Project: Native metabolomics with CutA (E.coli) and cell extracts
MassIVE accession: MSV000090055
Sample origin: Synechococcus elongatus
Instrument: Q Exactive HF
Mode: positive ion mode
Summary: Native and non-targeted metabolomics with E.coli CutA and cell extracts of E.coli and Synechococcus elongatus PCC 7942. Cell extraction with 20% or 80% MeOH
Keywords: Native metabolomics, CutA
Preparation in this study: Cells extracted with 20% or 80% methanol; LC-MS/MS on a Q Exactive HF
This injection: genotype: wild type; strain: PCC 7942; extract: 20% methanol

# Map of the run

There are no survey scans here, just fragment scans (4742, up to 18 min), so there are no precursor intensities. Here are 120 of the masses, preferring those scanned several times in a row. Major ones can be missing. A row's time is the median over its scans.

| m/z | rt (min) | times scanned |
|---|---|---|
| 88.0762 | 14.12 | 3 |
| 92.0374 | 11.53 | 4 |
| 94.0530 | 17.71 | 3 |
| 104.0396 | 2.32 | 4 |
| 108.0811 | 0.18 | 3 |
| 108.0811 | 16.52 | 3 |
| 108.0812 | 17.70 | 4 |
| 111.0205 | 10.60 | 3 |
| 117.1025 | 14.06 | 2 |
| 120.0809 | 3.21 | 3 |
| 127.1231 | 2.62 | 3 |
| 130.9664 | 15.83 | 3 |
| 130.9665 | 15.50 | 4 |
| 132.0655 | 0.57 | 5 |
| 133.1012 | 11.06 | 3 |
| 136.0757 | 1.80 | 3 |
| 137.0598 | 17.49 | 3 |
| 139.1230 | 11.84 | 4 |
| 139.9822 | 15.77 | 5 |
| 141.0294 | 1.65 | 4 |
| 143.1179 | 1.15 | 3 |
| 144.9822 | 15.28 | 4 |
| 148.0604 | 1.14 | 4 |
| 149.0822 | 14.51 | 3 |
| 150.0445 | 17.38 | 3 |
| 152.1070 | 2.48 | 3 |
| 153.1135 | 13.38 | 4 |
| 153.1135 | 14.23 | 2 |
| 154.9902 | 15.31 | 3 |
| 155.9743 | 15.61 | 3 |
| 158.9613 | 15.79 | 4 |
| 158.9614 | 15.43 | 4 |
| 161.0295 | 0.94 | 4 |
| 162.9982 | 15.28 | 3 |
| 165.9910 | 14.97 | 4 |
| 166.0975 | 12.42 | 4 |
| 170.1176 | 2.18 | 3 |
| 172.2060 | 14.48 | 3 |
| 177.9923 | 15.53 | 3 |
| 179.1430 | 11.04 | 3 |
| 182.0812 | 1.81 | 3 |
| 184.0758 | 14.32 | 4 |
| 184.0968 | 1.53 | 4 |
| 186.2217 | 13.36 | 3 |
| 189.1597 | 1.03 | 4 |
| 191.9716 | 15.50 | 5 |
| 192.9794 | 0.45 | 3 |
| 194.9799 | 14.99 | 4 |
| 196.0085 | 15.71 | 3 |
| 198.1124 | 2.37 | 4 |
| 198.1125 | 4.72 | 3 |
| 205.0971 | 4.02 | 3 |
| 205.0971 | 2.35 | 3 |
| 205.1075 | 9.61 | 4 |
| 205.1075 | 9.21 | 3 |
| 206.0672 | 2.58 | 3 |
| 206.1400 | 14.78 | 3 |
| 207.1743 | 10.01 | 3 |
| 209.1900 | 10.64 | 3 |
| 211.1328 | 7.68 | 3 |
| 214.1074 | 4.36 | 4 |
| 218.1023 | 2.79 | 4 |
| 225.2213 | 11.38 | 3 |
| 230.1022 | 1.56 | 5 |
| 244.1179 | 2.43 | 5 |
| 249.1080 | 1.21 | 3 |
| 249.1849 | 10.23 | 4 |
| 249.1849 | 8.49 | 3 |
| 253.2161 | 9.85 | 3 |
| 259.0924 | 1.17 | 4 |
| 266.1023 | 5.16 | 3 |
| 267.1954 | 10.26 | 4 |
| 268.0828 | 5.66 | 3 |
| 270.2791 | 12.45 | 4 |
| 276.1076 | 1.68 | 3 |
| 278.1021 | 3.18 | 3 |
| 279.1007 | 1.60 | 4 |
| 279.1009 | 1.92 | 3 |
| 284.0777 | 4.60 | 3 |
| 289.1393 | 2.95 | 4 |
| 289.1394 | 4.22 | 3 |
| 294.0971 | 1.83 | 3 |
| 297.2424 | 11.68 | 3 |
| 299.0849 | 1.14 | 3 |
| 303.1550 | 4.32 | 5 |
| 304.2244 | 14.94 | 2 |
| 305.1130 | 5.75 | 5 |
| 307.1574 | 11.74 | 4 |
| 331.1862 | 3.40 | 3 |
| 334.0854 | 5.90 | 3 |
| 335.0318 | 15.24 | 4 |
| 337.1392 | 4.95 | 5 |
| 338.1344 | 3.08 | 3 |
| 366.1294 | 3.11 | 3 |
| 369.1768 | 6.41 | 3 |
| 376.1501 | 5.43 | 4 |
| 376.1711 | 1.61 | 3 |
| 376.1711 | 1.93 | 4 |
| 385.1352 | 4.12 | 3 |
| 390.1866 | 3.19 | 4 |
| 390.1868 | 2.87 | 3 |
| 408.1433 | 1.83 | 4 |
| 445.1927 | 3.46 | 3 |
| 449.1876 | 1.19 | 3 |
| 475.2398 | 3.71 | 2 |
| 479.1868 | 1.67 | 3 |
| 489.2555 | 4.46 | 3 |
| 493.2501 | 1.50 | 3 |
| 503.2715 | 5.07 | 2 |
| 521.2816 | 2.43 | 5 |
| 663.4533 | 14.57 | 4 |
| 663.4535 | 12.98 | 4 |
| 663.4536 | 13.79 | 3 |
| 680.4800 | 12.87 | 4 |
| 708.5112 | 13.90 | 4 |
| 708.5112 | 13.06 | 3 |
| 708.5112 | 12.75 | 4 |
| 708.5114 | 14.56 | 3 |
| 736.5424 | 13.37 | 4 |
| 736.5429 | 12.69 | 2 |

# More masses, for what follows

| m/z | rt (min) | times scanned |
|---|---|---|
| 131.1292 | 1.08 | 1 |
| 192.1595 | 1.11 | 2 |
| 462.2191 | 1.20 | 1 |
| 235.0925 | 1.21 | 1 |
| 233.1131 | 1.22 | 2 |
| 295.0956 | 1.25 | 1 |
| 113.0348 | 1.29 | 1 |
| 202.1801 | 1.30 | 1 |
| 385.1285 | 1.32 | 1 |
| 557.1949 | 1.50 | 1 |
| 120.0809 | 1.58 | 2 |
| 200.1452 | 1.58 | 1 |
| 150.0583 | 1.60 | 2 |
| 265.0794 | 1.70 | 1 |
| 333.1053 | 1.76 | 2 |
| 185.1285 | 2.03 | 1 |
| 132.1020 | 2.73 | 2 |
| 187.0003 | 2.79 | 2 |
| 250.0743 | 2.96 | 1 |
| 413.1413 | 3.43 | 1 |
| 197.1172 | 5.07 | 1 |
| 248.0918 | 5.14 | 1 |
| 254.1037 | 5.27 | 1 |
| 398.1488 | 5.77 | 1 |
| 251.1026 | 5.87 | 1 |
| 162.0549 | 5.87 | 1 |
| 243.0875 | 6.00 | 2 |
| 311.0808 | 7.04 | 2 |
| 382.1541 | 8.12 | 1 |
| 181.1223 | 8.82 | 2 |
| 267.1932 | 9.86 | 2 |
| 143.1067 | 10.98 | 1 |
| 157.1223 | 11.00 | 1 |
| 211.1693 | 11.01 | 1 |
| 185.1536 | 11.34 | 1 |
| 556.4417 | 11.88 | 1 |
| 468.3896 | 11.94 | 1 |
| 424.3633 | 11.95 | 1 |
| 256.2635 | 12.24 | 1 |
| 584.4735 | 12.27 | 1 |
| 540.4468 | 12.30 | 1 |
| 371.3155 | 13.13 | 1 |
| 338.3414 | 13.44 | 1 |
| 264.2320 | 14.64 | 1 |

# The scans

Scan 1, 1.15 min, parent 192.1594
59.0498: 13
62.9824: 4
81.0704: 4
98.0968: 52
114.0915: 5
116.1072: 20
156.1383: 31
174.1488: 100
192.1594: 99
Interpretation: Level 2: Triisopropanolamine | C9H21NO3 | [M+H]+ | CC(O)CN(CC(C)O)CC(C)O.
Annotated peaks: 192.1594 = C9H22NO3+ (precursor) | 174.1488 = C9H20NO2+ (loss of H2O) | 156.1383 = C9H18NO+ (loss of 2 H2O) | 116.1072 = C6H14NO+ (loss of C3H8O2) | 114.0915 = C6H12NO+ | 98.0968 = C6H12N+ | 81.0704 = C6H9+ | 59.0498 = C3H7O+

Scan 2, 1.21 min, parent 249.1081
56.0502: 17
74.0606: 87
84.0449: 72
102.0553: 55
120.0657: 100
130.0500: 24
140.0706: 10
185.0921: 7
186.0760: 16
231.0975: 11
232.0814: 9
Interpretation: Likely gamma-glutamylthreonine, CC(O)C(NC(=O)CCC(N)C(=O)O)C(=O)O (C9H16N2O6, [M+H]+). (p = 0.77). Class: Carboxylic acids and derivatives.
Chance of each structure for C9H16N2O6 [M+H]+: gamma-glutamylthreonine, CC(O)C(NC(=O)CCC(N)C(=O)O)C(=O)O 77% | none of these 23%
Annotated peaks: 232.0814 = C9H14NO6+ (loss of NH3) | 231.0975 = C9H15N2O5+ (loss of H2O) | 186.0760 = C8H12NO4+ (loss of CH5NO2) | 185.0921 = C8H13N2O3+ (loss of CH2O2 + H2O) | 140.0706 = C7H10NO2+ | 130.0500 = C5H8NO3+ | 120.0657 = C4H10NO3+ | 102.0553 = C4H8NO2+ | 84.0449 = C4H6NO+ | 74.0606 = C3H8NO+ | 56.0502 = C3H6N+

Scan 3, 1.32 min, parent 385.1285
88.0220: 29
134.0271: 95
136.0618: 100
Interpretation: Neutral formula C14H20N6O5S ([M+H]+); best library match S-adenosylhomocysteine, SMILES Nc1ncnc2c1ncn2C1OC(CSCCC(N)C(=O)O)C(O)C1O.
Annotated peaks: 136.0618 = C5H6N5+ protonated adenine | 134.0271 = C4H8NO2S+ | 88.0220 = C3H6NS+

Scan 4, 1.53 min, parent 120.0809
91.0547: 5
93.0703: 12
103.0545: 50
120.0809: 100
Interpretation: Neutral formula C8H11NO ([M+H-H2O]+); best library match Phenylethanolamine, SMILES NCC(O)c1ccccc1. (Organonitrogen compounds).
Annotated peaks: 120.0809 = C8H10N+ (precursor) | 103.0545 = C8H7+ (loss of NH3) | 93.0703 = C7H9+ (loss of HCN) | 91.0547 = C7H7+ benzyl/tropylium

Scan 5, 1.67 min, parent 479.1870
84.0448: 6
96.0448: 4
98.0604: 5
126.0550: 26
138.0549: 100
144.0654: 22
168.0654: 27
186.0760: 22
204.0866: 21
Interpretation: Likely (NAG)(NAM)-None, CC(=O)NC1C(OC2C(CO)OC(O)C(NC(C)=O)C2OC(C)C(=O)O)OC(CO)C(O)C1O or a close isomer (C19H32N2O13, [M+H-H2O]+). (p = 0.82).
Chance of each structure: (NAG)(NAM)-None, CC(=O)NC1C(OC2C(CO)OC(O)C(NC(C)=O)C2OC(C)C(=O)O)OC(CO)C(O)C1O as [M+H-H2O]+ 48% | (NAG)(anNAM)-None, CC(=O)NC1C(OC2C3COC(O3)C(NC(C)=O)C2OC(C)C(=O)O)OC(CO)C(O)C1O as [M+H]+ 7% | beta-MurNAc-(1->4)-GlcpNAc, CC(=O)NC1C(O)OC(CO)C(OC2OC(CO)C(O)C(OC(C)C(=O)O)C2NC(C)=O)C1O as [M+H-H2O]+ 7% | CC(=O)NC1C(OC(=O)C(C)OC2C(O)C(CO)OC(O)C2NC(C)=O)OC(CO)C(O)C1O as [M+H-H2O]+ 3% | none of these 35%
Annotated peaks: 204.0866 = C8H14NO5+ | 186.0760 = C8H12NO4+ | 168.0654 = C8H10NO3+ | 144.0654 = C6H10NO3+ | 138.0549 = C7H8NO2+ | 126.0550 = C6H8NO2+ | 98.0604 = C5H8NO+ | 96.0448 = C5H6NO+ | 84.0448 = C4H6NO+

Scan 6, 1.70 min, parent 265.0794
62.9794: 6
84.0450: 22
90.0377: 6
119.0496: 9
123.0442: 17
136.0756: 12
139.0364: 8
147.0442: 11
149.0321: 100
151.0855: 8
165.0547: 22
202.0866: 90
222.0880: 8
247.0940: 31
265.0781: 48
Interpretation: Likely Thymidine, Cc1cn(C2CC(O)C(CO)O2)c(=O)[nH]c1=O (C10H14N2O5, [M+Na]+). (p = 0.74). Class: Pyrimidine nucleosides. This ion alone may not settle the call.
Annotated peaks: 265.0781 = C10H14N2NaO5+ (precursor) | 165.0547 = C9H9O3+ | 149.0321 = C5H6N2NaO2+ | 147.0442 = C9H7O2+ | 139.0364 = C5H8NaO3+ | 136.0756 = C8H10NO+ | 123.0442 = C7H7O2+ | 119.0496 = C8H7O+ | 84.0450 = C4H6NO+

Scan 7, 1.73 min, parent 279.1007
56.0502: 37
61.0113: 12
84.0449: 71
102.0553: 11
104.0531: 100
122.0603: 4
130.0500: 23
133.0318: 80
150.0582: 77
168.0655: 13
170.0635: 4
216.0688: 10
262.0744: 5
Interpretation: Level 2: gamma-Glutamylmethionine | C10H18N2O5S | [M+H]+ | CSCCC(N=C(O)CCC(N)C(=O)O)C(=O)O. Belongs to Carboxylic acids and derivatives.
Annotated peaks: 262.0744 = C10H16NO5S+ (loss of NH3) | 216.0688 = C9H14NO3S+ (loss of CH5NO2) | 170.0635 = C8H12NOS+ | 168.0655 = C8H10NO3+ | 150.0582 = C5H12NO2S+ | 133.0318 = C5H9O2S+ | 130.0500 = C5H8NO3+ | 122.0603 = C7H8NO+ | 104.0531 = C4H10NS+ | 102.0553 = C4H8NO2+ | 84.0449 = C4H6NO+ | 61.0113 = C2H5S+ | 56.0502 = C3H6N+

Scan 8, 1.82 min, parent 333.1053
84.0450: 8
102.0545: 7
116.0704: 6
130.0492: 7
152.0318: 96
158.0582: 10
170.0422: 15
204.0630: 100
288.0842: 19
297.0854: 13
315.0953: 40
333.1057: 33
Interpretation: [M+Na]+ of C14H18N2O6; a weak lead is Glutamyltyrosine, NC(CCC(=O)NC(Cc1ccc(O)cc1)C(=O)O)C(=O)O or something close to it. (p = 0.66). Class: Carboxylic acids and derivatives.
Chance of each structure for C14H18N2O6 [M+Na]+: Glutamyltyrosine, NC(CCC(=O)NC(Cc1ccc(O)cc1)C(=O)O)C(=O)O 13% | NC(CCC(=O)OC(=O)C(N)Cc1ccc(O)cc1)C(=O)O 6% | none of these 81%
Annotated peaks: 333.1057 = C14H18N2NaO6+ (precursor) | 315.0953 = C14H16N2NaO5+ (loss of H2O) | 288.0842 = C13H15NNaO5+ (loss of CH3NO) | 204.0630 = C9H11NNaO3+ | 170.0422 = C5H9NNaO4+ | 158.0582 = C8H9NNaO+ | 152.0318 = C5H7NNaO3+ | 130.0492 = C5H8NO3+ | 116.0704 = C5H10NO2+ | 102.0545 = C4H8NO2+ | 84.0450 = C4H6NO+

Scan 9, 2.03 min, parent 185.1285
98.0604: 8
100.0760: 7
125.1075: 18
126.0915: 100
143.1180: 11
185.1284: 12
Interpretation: [M+H]+ of C9H16N2O2; a weak lead is N-[3-(2-oxopyrrolidin-1-yl)propyl]acetamide, CC(=O)NCCCN1CCCC1=O or something close to it. (p = 0.52). Class: Pyrrolidines.
Chance of each structure for C9H16N2O2 [M+H]+: N-[3-(2-oxopyrrolidin-1-yl)propyl]acetamide, CC(=O)NCCCN1CCCC1=O 45% | none of these 55%
Annotated peaks: 185.1284 = C9H17N2O2+ (precursor) | 143.1180 = C7H15N2O+ (loss of C2H2O) | 126.0915 = C7H12NO+ (loss of C2H5NO) | 125.1075 = C7H13N2+ (loss of C2H4O2) | 100.0760 = C5H10NO+ (loss of C4H7NO) | 98.0604 = C5H8NO+ (loss of C4H9NO)

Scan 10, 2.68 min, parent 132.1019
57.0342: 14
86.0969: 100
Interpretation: Likely Leucine, CC(C)CC(N)C(=O)O or a close isomer (C6H13NO2, [M+H]+). (p = 0.77). Class: Carboxylic acids and derivatives.
Chance of each structure for C6H13NO2 [M+H]+: Leucine, CC(C)CC(N)C(=O)O 41% | none of these 59%
Annotated peaks: 86.0969 = C5H12N+ (loss of CH2O2) | 57.0342 = C3H5O+ (loss of C3H9NO)

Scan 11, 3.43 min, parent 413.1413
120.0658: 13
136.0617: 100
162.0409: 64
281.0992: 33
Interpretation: [M+H]+ of C15H20N6O8: N6-Threonylcarbamoyladenosine, CC(O)C(NC(=O)Nc1ncnc2c1ncn2C1OC(CO)C(O)C1O)C(=O)O, or an isomer much like it. (p = 0.94). Class: Purine nucleosides.
Chance of each structure for C15H20N6O8 [M+H]+: N6-Threonylcarbamoyladenosine, CC(O)C(NC(=O)Nc1ncnc2c1ncn2C1OC(CO)C(O)C1O)C(=O)O 38% | none of these 62%
Annotated peaks: 281.0992 = C10H13N6O4+ | 136.0617 = C5H6N5+ | 120.0658 = C4H10NO3+

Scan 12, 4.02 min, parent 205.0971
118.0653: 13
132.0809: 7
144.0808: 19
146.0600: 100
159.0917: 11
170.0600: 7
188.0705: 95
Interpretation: Tryptophan, C11H12N2O2, [M+H]+, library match (level 2). SMILES c1cccc2[nH]cc(CC(N)C(=O)O)c12 Ambiguous: O=C(O)CNCc1c[nH]c2ccccc12 fits too. Class: Indoles and derivatives.
Annotated peaks: 188.0705 = C11H10NO2+ (loss of NH3) | 170.0600 = C11H8NO+ (loss of H2O + NH3) | 159.0917 = C10H11N2+ (loss of CH2O2) | 146.0600 = C9H8NO+ (loss of C2H5NO) | 144.0808 = C10H10N+ (loss of CH3NO2) | 132.0809 = C9H10N+ (loss of C2H3NO2) | 118.0653 = C8H8N+ (loss of C3H5NO2)

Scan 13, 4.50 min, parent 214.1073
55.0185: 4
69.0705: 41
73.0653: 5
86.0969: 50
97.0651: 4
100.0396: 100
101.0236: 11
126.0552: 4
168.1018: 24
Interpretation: [M+H-H2O]+ of C10H17NO5: 2-(3-carboxypropanoylamino)-3-methylpentanoic acid, CCC(C)C(NC(=O)CCC(=O)O)C(=O)O, or an isomer much like it. (p = 0.93). Class: Carboxylic acids and derivatives.
Chance of each structure for C10H17NO5 [M+H-H2O]+: 2-(3-carboxypropanoylamino)-3-methylpentanoic acid, CCC(C)C(NC(=O)CCC(=O)O)C(=O)O 43% | N-succinyl-leucine, CC(C)CC(NC(=O)CCC(=O)O)C(=O)O 6% | none of these 51%
Annotated peaks: 168.1018 = C9H14NO2+ (loss of CH2O2) | 126.0552 = C6H8NO2+ (loss of C4H8O2) | 101.0236 = C4H5O3+ | 100.0396 = C4H6NO2+ | 97.0651 = C6H9O+ | 86.0969 = C5H12N+ | 73.0653 = C4H9O+ | 69.0705 = C5H9+ | 55.0185 = C3H3O+

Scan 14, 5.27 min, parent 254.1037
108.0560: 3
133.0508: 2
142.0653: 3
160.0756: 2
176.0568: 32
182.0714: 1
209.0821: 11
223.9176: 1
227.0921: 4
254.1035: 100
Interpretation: [M+H]+ of C13H11N5O; a weak lead is 2-amino-6-benzyl-3H-pteridin-4-one, Nc1nc2ncc(Cc3ccccc3)nc2c(=O)[nH]1 or something close to it. (p = 0.51).
Chance of each structure for C13H11N5O [M+H]+: 2-amino-6-benzyl-3H-pteridin-4-one, Nc1nc2ncc(Cc3ccccc3)nc2c(=O)[nH]1 37% | 2-amino-7-benzyl-3H-pteridin-4-one, Nc1nc2nc(Cc3ccccc3)cnc2c(=O)[nH]1 4% | O=C1NC(c2ccccc2)C2Cn3ncnc3N=C12 4% | none of these 55%
Annotated peaks: 254.1035 = C13H12N5O+ (precursor) | 227.0921 = C12H11N4O+ (loss of HCN) | 209.0821 = C12H9N4+ (loss of CH3NO) | 182.0714 = C11H8N3+ (loss of C2H4N2O) | 176.0568 = C7H6N5O+ (loss of C6H6) | 160.0756 = C10H10NO+ (loss of C3H2N4) | 142.0653 = C10H8N+ | 133.0508 = C6H5N4+ | 108.0560 = C5H6N3+

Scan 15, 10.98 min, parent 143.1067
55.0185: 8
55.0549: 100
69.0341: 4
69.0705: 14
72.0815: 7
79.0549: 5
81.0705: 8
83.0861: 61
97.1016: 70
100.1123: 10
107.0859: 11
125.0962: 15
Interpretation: [M+H]+ of C8H14O2; a weak lead is gamma-Octanolactone, CCCCC1CCC(=O)O1 or something close to it. (p = 0.66). Class: Lactones.
Chance of each structure for C8H14O2 [M+H]+: gamma-Octanolactone, CCCCC1CCC(=O)O1 49% | CCCC1CCCC(=O)O1 17% | none of these 34%
Annotated peaks: 125.0962 = C8H13O+ (loss of H2O) | 107.0859 = C8H11+ (loss of 2 H2O) | 97.1016 = C7H13+ (loss of CH2O2) | 83.0861 = C6H11+ (loss of C2H4O2) | 81.0705 = C6H9+ (loss of C2H6O2) | 79.0549 = C6H7+ | 69.0705 = C5H9+ (loss of C3H6O2) | 69.0341 = C4H5O+ (loss of C4H10O) | 55.0549 = C4H7+ (loss of C4H8O2) | 55.0185 = C3H3O+ (loss of C5H12O)

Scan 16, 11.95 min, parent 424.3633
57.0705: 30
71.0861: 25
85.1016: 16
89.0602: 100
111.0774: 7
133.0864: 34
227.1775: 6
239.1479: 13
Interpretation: [M+NH4]+ of C22H46O6; a weak lead is Laureth-5, CCCCCCCCCCCCOCCOCCOCCOCCOCCO or something close to it. (p = 0.67).
Annotated peaks: 85.1016 = C6H13+ | 71.0861 = C5H11+ | 57.0705 = C4H9+

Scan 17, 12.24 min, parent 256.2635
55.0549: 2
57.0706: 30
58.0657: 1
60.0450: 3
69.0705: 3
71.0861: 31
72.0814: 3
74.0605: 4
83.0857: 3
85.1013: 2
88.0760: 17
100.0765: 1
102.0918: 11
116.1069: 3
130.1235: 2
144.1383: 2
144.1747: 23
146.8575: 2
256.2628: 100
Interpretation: Likely Palmitamide, CCCCCCCCCCCCCCCC(N)=O or a close isomer (C16H33NO, [M+H]+). (p = 0.84). Class: Fatty Acyls.
Annotated peaks: 256.2628 = C16H34NO+ (precursor) | 144.1747 = C9H22N+ | 144.1383 = C8H18NO+ | 130.1235 = C7H16NO+ | 116.1069 = C6H14NO+ | 102.0918 = C5H12NO+ | 100.0765 = C5H10NO+ | 88.0760 = C4H10NO+ | 85.1013 = C6H13+ | 83.0857 = C6H11+ | 74.0605 = C3H8NO+ | 72.0814 = C4H10N+ | 71.0861 = C5H11+ | 69.0705 = C5H9+ | 60.0450 = C2H6NO+ | 58.0657 = C3H8N+ | 57.0706 = C4H9+ | 55.0549 = C4H7+

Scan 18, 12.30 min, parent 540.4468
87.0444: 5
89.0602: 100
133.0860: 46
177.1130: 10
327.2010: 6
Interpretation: [M+NH4]+ of C28H58O8; a weak lead is CCCCCCCCCCCCCCOCCOCCOCCOCCOCCOCCOCCO or something close to it. (p = 0.51). Class: Organooxygen compounds.
Chance of each structure for C28H58O8 [M+NH4]+: CCCCCCCCCCCCCCOCCOCCOCCOCCOCCOCCOCCO 36% | none of these 64%
Annotated peaks: 327.2010 = C14H31O8+ | 87.0444 = C4H7O2+

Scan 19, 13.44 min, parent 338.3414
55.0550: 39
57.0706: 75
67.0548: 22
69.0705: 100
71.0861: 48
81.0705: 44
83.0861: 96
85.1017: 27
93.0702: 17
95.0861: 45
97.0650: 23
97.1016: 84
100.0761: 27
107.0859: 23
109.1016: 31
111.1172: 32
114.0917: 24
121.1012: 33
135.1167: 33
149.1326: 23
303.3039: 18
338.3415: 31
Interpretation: Likely the lipid FA 22:1 amide (C22H43NO, [M+H]+). (p = 0.85).
Annotated peaks: 338.3415 = C22H44NO+ (precursor) | 149.1326 = C11H17+ | 135.1167 = C10H15+ | 121.1012 = C9H13+ | 114.0917 = C6H12NO+ | 111.1172 = C8H15+ | 109.1016 = C8H13+ | 107.0859 = C8H11+ | 100.0761 = C5H10NO+ | 97.1016 = C7H13+ | 97.0650 = C6H9O+ | 95.0861 = C7H11+ | 93.0702 = C7H9+ | 85.1017 = C6H13+ | 83.0861 = C6H11+ | 81.0705 = C6H9+ | 71.0861 = C5H11+ | 69.0705 = C5H9+ | 67.0548 = C5H7+ | 57.0706 = C4H9+ | 55.0550 = C4H7+

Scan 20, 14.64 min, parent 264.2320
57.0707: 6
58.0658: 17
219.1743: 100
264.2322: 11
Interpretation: Tentatively 2,6-ditert-butyl-4-(ethylaminomethyl)phenol, CCNCc1cc(C(C)(C)C)c(O)c(C(C)(C)C)c1 (C17H29NO, [M+H]+). (p = 0.51). Class: Benzene and substituted derivatives.
Chance of each structure for C17H29NO [M+H]+: 2,6-ditert-butyl-4-(ethylaminomethyl)phenol, CCNCc1cc(C(C)(C)C)c(O)c(C(C)(C)C)c1 51% | CN(C)Cc1cc(C(C)(C)C)c(O)c(C(C)(C)C)c1 27% | none of these 22%
Annotated peaks: 264.2322 = C17H30NO+ (precursor) | 219.1743 = C15H23O+ (loss of C2H7N) | 58.0658 = C3H8N+ | 57.0707 = C4H9+

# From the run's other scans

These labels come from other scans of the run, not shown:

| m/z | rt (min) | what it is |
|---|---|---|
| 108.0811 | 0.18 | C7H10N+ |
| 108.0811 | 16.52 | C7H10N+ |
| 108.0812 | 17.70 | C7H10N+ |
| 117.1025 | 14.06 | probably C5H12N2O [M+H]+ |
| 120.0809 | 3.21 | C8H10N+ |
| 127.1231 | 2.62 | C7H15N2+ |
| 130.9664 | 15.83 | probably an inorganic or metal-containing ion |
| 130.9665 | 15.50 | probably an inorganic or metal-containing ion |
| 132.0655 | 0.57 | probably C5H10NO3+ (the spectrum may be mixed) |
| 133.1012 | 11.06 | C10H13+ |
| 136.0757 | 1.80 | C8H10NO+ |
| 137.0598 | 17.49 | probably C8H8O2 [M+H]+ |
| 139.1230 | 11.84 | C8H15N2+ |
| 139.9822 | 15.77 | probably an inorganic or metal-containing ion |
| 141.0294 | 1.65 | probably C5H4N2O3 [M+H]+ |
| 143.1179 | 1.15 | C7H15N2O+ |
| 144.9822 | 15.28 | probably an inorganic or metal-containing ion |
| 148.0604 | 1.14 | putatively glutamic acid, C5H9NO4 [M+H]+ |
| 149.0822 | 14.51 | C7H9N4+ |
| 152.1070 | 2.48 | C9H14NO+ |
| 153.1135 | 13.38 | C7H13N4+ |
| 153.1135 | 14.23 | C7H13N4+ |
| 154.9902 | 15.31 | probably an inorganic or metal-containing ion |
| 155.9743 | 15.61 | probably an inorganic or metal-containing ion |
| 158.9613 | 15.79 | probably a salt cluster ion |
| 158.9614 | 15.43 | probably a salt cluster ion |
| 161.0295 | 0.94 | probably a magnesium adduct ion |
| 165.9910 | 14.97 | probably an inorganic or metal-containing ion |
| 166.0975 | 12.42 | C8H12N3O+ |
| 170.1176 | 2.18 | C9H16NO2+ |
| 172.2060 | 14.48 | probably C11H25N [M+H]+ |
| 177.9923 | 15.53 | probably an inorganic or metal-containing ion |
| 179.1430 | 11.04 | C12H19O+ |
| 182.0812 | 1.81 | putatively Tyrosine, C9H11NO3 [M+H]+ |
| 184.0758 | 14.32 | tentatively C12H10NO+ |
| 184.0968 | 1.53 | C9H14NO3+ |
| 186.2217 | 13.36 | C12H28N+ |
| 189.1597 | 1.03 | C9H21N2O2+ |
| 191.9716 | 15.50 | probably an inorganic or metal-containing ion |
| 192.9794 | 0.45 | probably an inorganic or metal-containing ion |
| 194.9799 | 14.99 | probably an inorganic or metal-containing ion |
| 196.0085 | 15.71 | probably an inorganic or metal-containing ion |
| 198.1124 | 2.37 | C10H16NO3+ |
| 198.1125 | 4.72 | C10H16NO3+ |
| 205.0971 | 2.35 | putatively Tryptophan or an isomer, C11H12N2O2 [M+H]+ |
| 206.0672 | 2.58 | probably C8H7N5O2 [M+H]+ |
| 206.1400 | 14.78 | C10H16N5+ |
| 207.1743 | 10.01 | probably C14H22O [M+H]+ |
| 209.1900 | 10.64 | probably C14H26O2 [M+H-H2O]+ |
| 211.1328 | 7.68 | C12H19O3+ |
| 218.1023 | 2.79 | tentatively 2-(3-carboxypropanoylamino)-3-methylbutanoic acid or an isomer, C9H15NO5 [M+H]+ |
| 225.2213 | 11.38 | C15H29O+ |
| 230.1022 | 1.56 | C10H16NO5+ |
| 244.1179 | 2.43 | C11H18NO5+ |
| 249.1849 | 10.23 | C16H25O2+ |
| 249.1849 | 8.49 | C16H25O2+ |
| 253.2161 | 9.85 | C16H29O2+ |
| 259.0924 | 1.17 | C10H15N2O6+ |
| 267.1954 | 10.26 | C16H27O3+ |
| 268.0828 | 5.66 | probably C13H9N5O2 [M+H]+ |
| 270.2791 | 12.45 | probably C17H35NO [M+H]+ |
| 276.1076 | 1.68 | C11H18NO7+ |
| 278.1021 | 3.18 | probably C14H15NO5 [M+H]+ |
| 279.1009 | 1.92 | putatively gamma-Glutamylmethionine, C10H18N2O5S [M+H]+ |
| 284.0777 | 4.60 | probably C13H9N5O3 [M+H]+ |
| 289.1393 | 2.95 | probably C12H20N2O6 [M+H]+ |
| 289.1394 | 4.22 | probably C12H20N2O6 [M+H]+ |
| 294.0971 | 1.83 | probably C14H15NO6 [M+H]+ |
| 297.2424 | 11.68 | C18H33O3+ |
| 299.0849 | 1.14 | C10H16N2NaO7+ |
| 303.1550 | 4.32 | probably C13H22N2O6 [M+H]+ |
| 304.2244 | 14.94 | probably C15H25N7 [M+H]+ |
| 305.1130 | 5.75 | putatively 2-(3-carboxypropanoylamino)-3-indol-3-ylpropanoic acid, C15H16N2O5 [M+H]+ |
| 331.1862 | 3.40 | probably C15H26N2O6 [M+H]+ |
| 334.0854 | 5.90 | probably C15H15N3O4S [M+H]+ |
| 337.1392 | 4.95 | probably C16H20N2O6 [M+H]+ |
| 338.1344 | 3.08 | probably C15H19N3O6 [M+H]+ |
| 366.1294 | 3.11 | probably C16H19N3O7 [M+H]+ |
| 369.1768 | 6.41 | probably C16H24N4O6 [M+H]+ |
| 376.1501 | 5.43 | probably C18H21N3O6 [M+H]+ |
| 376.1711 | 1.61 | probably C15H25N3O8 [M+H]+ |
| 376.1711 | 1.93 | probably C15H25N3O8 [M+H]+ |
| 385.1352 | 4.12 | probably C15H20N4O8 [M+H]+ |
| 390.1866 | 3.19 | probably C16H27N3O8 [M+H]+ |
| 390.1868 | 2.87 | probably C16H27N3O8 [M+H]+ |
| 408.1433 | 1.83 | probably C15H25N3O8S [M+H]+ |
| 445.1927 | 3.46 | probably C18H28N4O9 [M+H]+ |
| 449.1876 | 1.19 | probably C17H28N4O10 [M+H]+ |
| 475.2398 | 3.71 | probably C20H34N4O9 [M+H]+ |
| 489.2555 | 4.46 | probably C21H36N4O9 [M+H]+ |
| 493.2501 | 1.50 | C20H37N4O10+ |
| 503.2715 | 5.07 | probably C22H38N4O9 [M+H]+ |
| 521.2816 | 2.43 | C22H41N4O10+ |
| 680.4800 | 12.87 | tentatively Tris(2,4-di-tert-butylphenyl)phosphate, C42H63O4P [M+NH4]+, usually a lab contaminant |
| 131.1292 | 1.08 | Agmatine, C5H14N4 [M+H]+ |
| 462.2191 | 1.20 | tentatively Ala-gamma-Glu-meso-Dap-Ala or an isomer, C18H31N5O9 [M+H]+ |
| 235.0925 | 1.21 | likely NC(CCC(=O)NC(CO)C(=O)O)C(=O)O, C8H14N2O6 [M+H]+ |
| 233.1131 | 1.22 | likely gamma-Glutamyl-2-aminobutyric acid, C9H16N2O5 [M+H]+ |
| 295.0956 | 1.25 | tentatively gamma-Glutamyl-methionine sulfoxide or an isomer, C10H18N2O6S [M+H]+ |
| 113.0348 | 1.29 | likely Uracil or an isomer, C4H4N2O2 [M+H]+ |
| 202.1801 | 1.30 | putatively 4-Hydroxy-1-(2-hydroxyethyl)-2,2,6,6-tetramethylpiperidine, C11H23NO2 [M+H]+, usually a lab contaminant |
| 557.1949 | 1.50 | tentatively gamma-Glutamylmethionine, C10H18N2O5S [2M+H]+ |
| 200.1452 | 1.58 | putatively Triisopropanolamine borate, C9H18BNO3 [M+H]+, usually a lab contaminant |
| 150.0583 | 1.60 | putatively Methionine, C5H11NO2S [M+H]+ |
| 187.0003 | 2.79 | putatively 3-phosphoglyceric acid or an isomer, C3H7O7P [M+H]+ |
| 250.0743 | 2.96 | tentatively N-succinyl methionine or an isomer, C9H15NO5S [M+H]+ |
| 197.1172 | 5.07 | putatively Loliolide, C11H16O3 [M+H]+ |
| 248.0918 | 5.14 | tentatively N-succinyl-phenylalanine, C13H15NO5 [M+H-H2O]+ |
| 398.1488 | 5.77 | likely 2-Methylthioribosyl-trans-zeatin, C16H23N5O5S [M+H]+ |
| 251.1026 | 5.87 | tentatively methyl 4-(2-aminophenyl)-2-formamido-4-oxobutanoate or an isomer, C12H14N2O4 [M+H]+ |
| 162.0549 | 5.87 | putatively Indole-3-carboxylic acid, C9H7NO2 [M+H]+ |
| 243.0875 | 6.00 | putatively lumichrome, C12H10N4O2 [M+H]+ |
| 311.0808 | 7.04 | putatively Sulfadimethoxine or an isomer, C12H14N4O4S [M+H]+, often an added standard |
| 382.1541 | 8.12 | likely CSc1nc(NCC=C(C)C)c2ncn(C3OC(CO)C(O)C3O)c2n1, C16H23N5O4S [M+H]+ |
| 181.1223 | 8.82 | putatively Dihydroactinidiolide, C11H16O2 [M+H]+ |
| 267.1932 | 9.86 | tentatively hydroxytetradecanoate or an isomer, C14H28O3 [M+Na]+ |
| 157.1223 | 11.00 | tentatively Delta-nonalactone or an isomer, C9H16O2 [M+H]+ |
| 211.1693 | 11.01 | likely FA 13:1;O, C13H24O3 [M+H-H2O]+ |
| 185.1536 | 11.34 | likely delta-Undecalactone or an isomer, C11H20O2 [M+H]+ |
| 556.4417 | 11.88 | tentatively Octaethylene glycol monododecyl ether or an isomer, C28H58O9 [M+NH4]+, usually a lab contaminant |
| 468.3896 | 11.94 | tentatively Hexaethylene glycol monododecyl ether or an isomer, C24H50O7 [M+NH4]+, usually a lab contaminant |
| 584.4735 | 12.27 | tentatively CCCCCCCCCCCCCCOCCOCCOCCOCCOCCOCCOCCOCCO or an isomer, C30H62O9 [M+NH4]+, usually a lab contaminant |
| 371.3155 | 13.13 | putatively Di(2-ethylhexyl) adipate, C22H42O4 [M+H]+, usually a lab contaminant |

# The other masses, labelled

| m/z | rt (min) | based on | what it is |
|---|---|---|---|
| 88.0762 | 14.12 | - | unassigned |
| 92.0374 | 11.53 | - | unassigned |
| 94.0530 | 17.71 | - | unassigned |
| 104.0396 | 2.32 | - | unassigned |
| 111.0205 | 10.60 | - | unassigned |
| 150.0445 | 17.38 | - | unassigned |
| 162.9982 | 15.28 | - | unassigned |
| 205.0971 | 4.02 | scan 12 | putatively Tryptophan or an isomer, C11H12N2O2 [M+H]+ |
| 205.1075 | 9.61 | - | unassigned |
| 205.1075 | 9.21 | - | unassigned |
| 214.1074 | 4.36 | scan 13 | 2-(3-carboxypropanoylamino)-3-methylpentanoic acid or an isomer, C10H17NO5 [M+H-H2O]+ |
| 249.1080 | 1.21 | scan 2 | likely gamma-glutamylthreonine, C9H16N2O6 [M+H]+ |
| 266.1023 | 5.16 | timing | probably [M+H]+ of the molecule that gives 248.0918 (tentatively N-succinyl-phenylalanine) |
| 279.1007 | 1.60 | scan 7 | putatively gamma-Glutamylmethionine, C10H18N2O5S [M+H]+ |
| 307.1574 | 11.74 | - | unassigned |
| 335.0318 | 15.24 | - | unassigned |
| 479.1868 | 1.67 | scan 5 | likely (NAG)(NAM)-None or an isomer, C19H32N2O13 [M+H-H2O]+ |
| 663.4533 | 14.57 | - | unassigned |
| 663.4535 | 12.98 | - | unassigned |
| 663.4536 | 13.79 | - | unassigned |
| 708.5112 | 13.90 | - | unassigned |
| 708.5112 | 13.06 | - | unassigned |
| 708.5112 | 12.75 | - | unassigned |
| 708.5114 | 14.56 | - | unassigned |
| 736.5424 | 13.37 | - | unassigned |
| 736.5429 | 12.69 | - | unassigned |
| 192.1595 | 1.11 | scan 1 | putatively Triisopropanolamine, C9H21NO3 [M+H]+, usually a lab contaminant |
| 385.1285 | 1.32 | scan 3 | putatively S-adenosylhomocysteine, C14H20N6O5S [M+H]+ |
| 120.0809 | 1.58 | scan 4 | putatively Phenylethanolamine, C8H11NO [M+H-H2O]+ |
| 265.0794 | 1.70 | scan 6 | likely Thymidine, C10H14N2O5 [M+Na]+ |
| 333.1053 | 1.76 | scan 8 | tentatively Glutamyltyrosine or an isomer, C14H18N2O6 [M+Na]+ |
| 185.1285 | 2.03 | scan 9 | tentatively N-[3-(2-oxopyrrolidin-1-yl)propyl]acetamide or an isomer, C9H16N2O2 [M+H]+ |
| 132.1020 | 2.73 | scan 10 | likely Leucine or an isomer, C6H13NO2 [M+H]+ |
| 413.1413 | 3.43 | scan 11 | N6-Threonylcarbamoyladenosine or an isomer, C15H20N6O8 [M+H]+ |
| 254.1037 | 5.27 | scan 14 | tentatively 2-amino-6-benzyl-3H-pteridin-4-one or an isomer, C13H11N5O [M+H]+ |
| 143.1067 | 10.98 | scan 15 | tentatively gamma-Octanolactone or an isomer, C8H14O2 [M+H]+ |
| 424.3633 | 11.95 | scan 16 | tentatively Laureth-5 or an isomer, C22H46O6 [M+NH4]+, usually a lab contaminant |
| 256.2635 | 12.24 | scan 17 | likely Palmitamide or an isomer, C16H33NO [M+H]+, usually a lab contaminant |
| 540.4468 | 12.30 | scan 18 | tentatively CCCCCCCCCCCCCCOCCOCCOCCOCCOCCOCCOCCO or an isomer, C28H58O8 [M+NH4]+, usually a lab contaminant |
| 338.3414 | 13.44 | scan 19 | likely FA 22:1 amide, C22H43NO [M+H]+, usually a lab contaminant |
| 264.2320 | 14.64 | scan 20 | tentatively 2,6-ditert-butyl-4-(ethylaminomethyl)phenol, C17H29NO [M+H]+, usually a lab contaminant |

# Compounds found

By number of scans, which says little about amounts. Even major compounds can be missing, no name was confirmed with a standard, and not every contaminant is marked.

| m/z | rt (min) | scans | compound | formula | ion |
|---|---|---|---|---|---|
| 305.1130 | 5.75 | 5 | putatively 2-(3-carboxypropanoylamino)-3-indol-3-ylpropanoic acid | C15H16N2O5 | [M+H]+ |
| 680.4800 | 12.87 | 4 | tentatively Tris(2,4-di-tert-butylphenyl)phosphate, usually a lab contaminant | C42H63O4P | [M+NH4]+ |
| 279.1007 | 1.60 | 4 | putatively gamma-Glutamylmethionine | C10H18N2O5S | [M+H]+ |
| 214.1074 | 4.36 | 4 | 2-(3-carboxypropanoylamino)-3-methylpentanoic acid or an isomer | C10H17NO5 | [M+H-H2O]+ |
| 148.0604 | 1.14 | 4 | putatively glutamic acid | C5H9NO4 | [M+H]+ |
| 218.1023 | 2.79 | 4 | tentatively 2-(3-carboxypropanoylamino)-3-methylbutanoic acid or an isomer | C9H15NO5 | [M+H]+ |
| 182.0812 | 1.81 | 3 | putatively Tyrosine | C9H11NO3 | [M+H]+ |
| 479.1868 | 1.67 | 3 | likely (NAG)(NAM)-None or an isomer | C19H32N2O13 | [M+H-H2O]+ |
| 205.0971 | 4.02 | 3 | putatively Tryptophan or an isomer | C11H12N2O2 | [M+H]+ |
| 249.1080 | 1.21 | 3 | likely gamma-glutamylthreonine | C9H16N2O6 | [M+H]+ |
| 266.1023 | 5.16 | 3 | tentatively N-succinyl-phenylalanine | C13H15NO5 | probably [M+H]+ |
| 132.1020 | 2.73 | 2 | likely Leucine or an isomer | C6H13NO2 | [M+H]+ |
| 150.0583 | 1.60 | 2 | putatively Methionine | C5H11NO2S | [M+H]+ |
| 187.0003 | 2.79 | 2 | putatively 3-phosphoglyceric acid or an isomer | C3H7O7P | [M+H]+ |
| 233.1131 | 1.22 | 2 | likely gamma-Glutamyl-2-aminobutyric acid | C9H16N2O5 | [M+H]+ |
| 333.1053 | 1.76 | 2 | tentatively Glutamyltyrosine or an isomer | C14H18N2O6 | [M+Na]+ |
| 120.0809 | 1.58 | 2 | putatively Phenylethanolamine | C8H11NO | [M+H-H2O]+ |
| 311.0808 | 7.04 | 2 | putatively Sulfadimethoxine or an isomer, often an added standard | C12H14N4O4S | [M+H]+ |
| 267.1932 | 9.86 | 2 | tentatively hydroxytetradecanoate or an isomer | C14H28O3 | [M+Na]+ |
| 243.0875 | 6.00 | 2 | putatively lumichrome | C12H10N4O2 | [M+H]+ |
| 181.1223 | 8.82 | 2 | putatively Dihydroactinidiolide | C11H16O2 | [M+H]+ |
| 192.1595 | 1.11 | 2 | putatively Triisopropanolamine, usually a lab contaminant | C9H21NO3 | [M+H]+ |
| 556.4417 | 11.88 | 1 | tentatively Octaethylene glycol monododecyl ether or an isomer, usually a lab contaminant | C28H58O9 | [M+NH4]+ |
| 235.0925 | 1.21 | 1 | likely NC(CCC(=O)NC(CO)C(=O)O)C(=O)O | C8H14N2O6 | [M+H]+ |
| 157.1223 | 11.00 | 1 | tentatively Delta-nonalactone or an isomer | C9H16O2 | [M+H]+ |
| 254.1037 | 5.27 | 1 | tentatively 2-amino-6-benzyl-3H-pteridin-4-one or an isomer | C13H11N5O | [M+H]+ |
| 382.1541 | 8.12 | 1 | likely CSc1nc(NCC=C(C)C)c2ncn(C3OC(CO)C(O)C3O)c2n1 | C16H23N5O4S | [M+H]+ |
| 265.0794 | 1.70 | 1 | likely Thymidine | C10H14N2O5 | [M+Na]+ |
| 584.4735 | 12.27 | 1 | tentatively CCCCCCCCCCCCCCOCCOCCOCCOCCOCCOCCOCCOCCO or an isomer, usually a lab contaminant | C30H62O9 | [M+NH4]+ |
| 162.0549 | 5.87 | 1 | putatively Indole-3-carboxylic acid | C9H7NO2 | [M+H]+ |
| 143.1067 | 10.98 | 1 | tentatively gamma-Octanolactone or an isomer | C8H14O2 | [M+H]+ |
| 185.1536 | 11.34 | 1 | likely delta-Undecalactone or an isomer | C11H20O2 | [M+H]+ |
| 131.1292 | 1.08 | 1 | Agmatine | C5H14N4 | [M+H]+ |
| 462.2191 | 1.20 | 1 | tentatively Ala-gamma-Glu-meso-Dap-Ala or an isomer | C18H31N5O9 | [M+H]+ |
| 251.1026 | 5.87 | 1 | tentatively methyl 4-(2-aminophenyl)-2-formamido-4-oxobutanoate or an isomer | C12H14N2O4 | [M+H]+ |
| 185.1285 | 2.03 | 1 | tentatively N-[3-(2-oxopyrrolidin-1-yl)propyl]acetamide or an isomer | C9H16N2O2 | [M+H]+ |
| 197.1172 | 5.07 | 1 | putatively Loliolide | C11H16O3 | [M+H]+ |
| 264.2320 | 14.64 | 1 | tentatively 2,6-ditert-butyl-4-(ethylaminomethyl)phenol, usually a lab contaminant | C17H29NO | [M+H]+ |
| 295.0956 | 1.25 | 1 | tentatively gamma-Glutamyl-methionine sulfoxide or an isomer | C10H18N2O6S | [M+H]+ |
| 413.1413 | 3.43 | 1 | N6-Threonylcarbamoyladenosine or an isomer | C15H20N6O8 | [M+H]+ |
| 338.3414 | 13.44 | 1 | likely FA 22:1 amide, usually a lab contaminant | C22H43NO | [M+H]+ |
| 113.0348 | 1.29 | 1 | likely Uracil or an isomer | C4H4N2O2 | [M+H]+ |
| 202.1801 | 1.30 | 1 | putatively 4-Hydroxy-1-(2-hydroxyethyl)-2,2,6,6-tetramethylpiperidine, usually a lab contaminant | C11H23NO2 | [M+H]+ |
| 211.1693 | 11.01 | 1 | likely FA 13:1;O | C13H24O3 | [M+H-H2O]+ |
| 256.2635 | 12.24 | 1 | likely Palmitamide or an isomer, usually a lab contaminant | C16H33NO | [M+H]+ |
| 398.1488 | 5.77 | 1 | likely 2-Methylthioribosyl-trans-zeatin | C16H23N5O5S | [M+H]+ |
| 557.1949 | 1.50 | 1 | tentatively gamma-Glutamylmethionine | C10H18N2O5S | [2M+H]+ |
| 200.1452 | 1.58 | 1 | putatively Triisopropanolamine borate, usually a lab contaminant | C9H18BNO3 | [M+H]+ |
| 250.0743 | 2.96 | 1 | tentatively N-succinyl methionine or an isomer | C9H15NO5S | [M+H]+ |
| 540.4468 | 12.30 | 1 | tentatively CCCCCCCCCCCCCCOCCOCCOCCOCCOCCOCCOCCO or an isomer, usually a lab contaminant | C28H58O8 | [M+NH4]+ |
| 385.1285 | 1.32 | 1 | putatively S-adenosylhomocysteine | C14H20N6O5S | [M+H]+ |
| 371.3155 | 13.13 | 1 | putatively Di(2-ethylhexyl) adipate, usually a lab contaminant | C22H42O4 | [M+H]+ |
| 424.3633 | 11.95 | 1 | tentatively Laureth-5 or an isomer, usually a lab contaminant | C22H46O6 | [M+NH4]+ |
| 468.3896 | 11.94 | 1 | tentatively Hexaethylene glycol monododecyl ether or an isomer, usually a lab contaminant | C24H50O7 | [M+NH4]+ |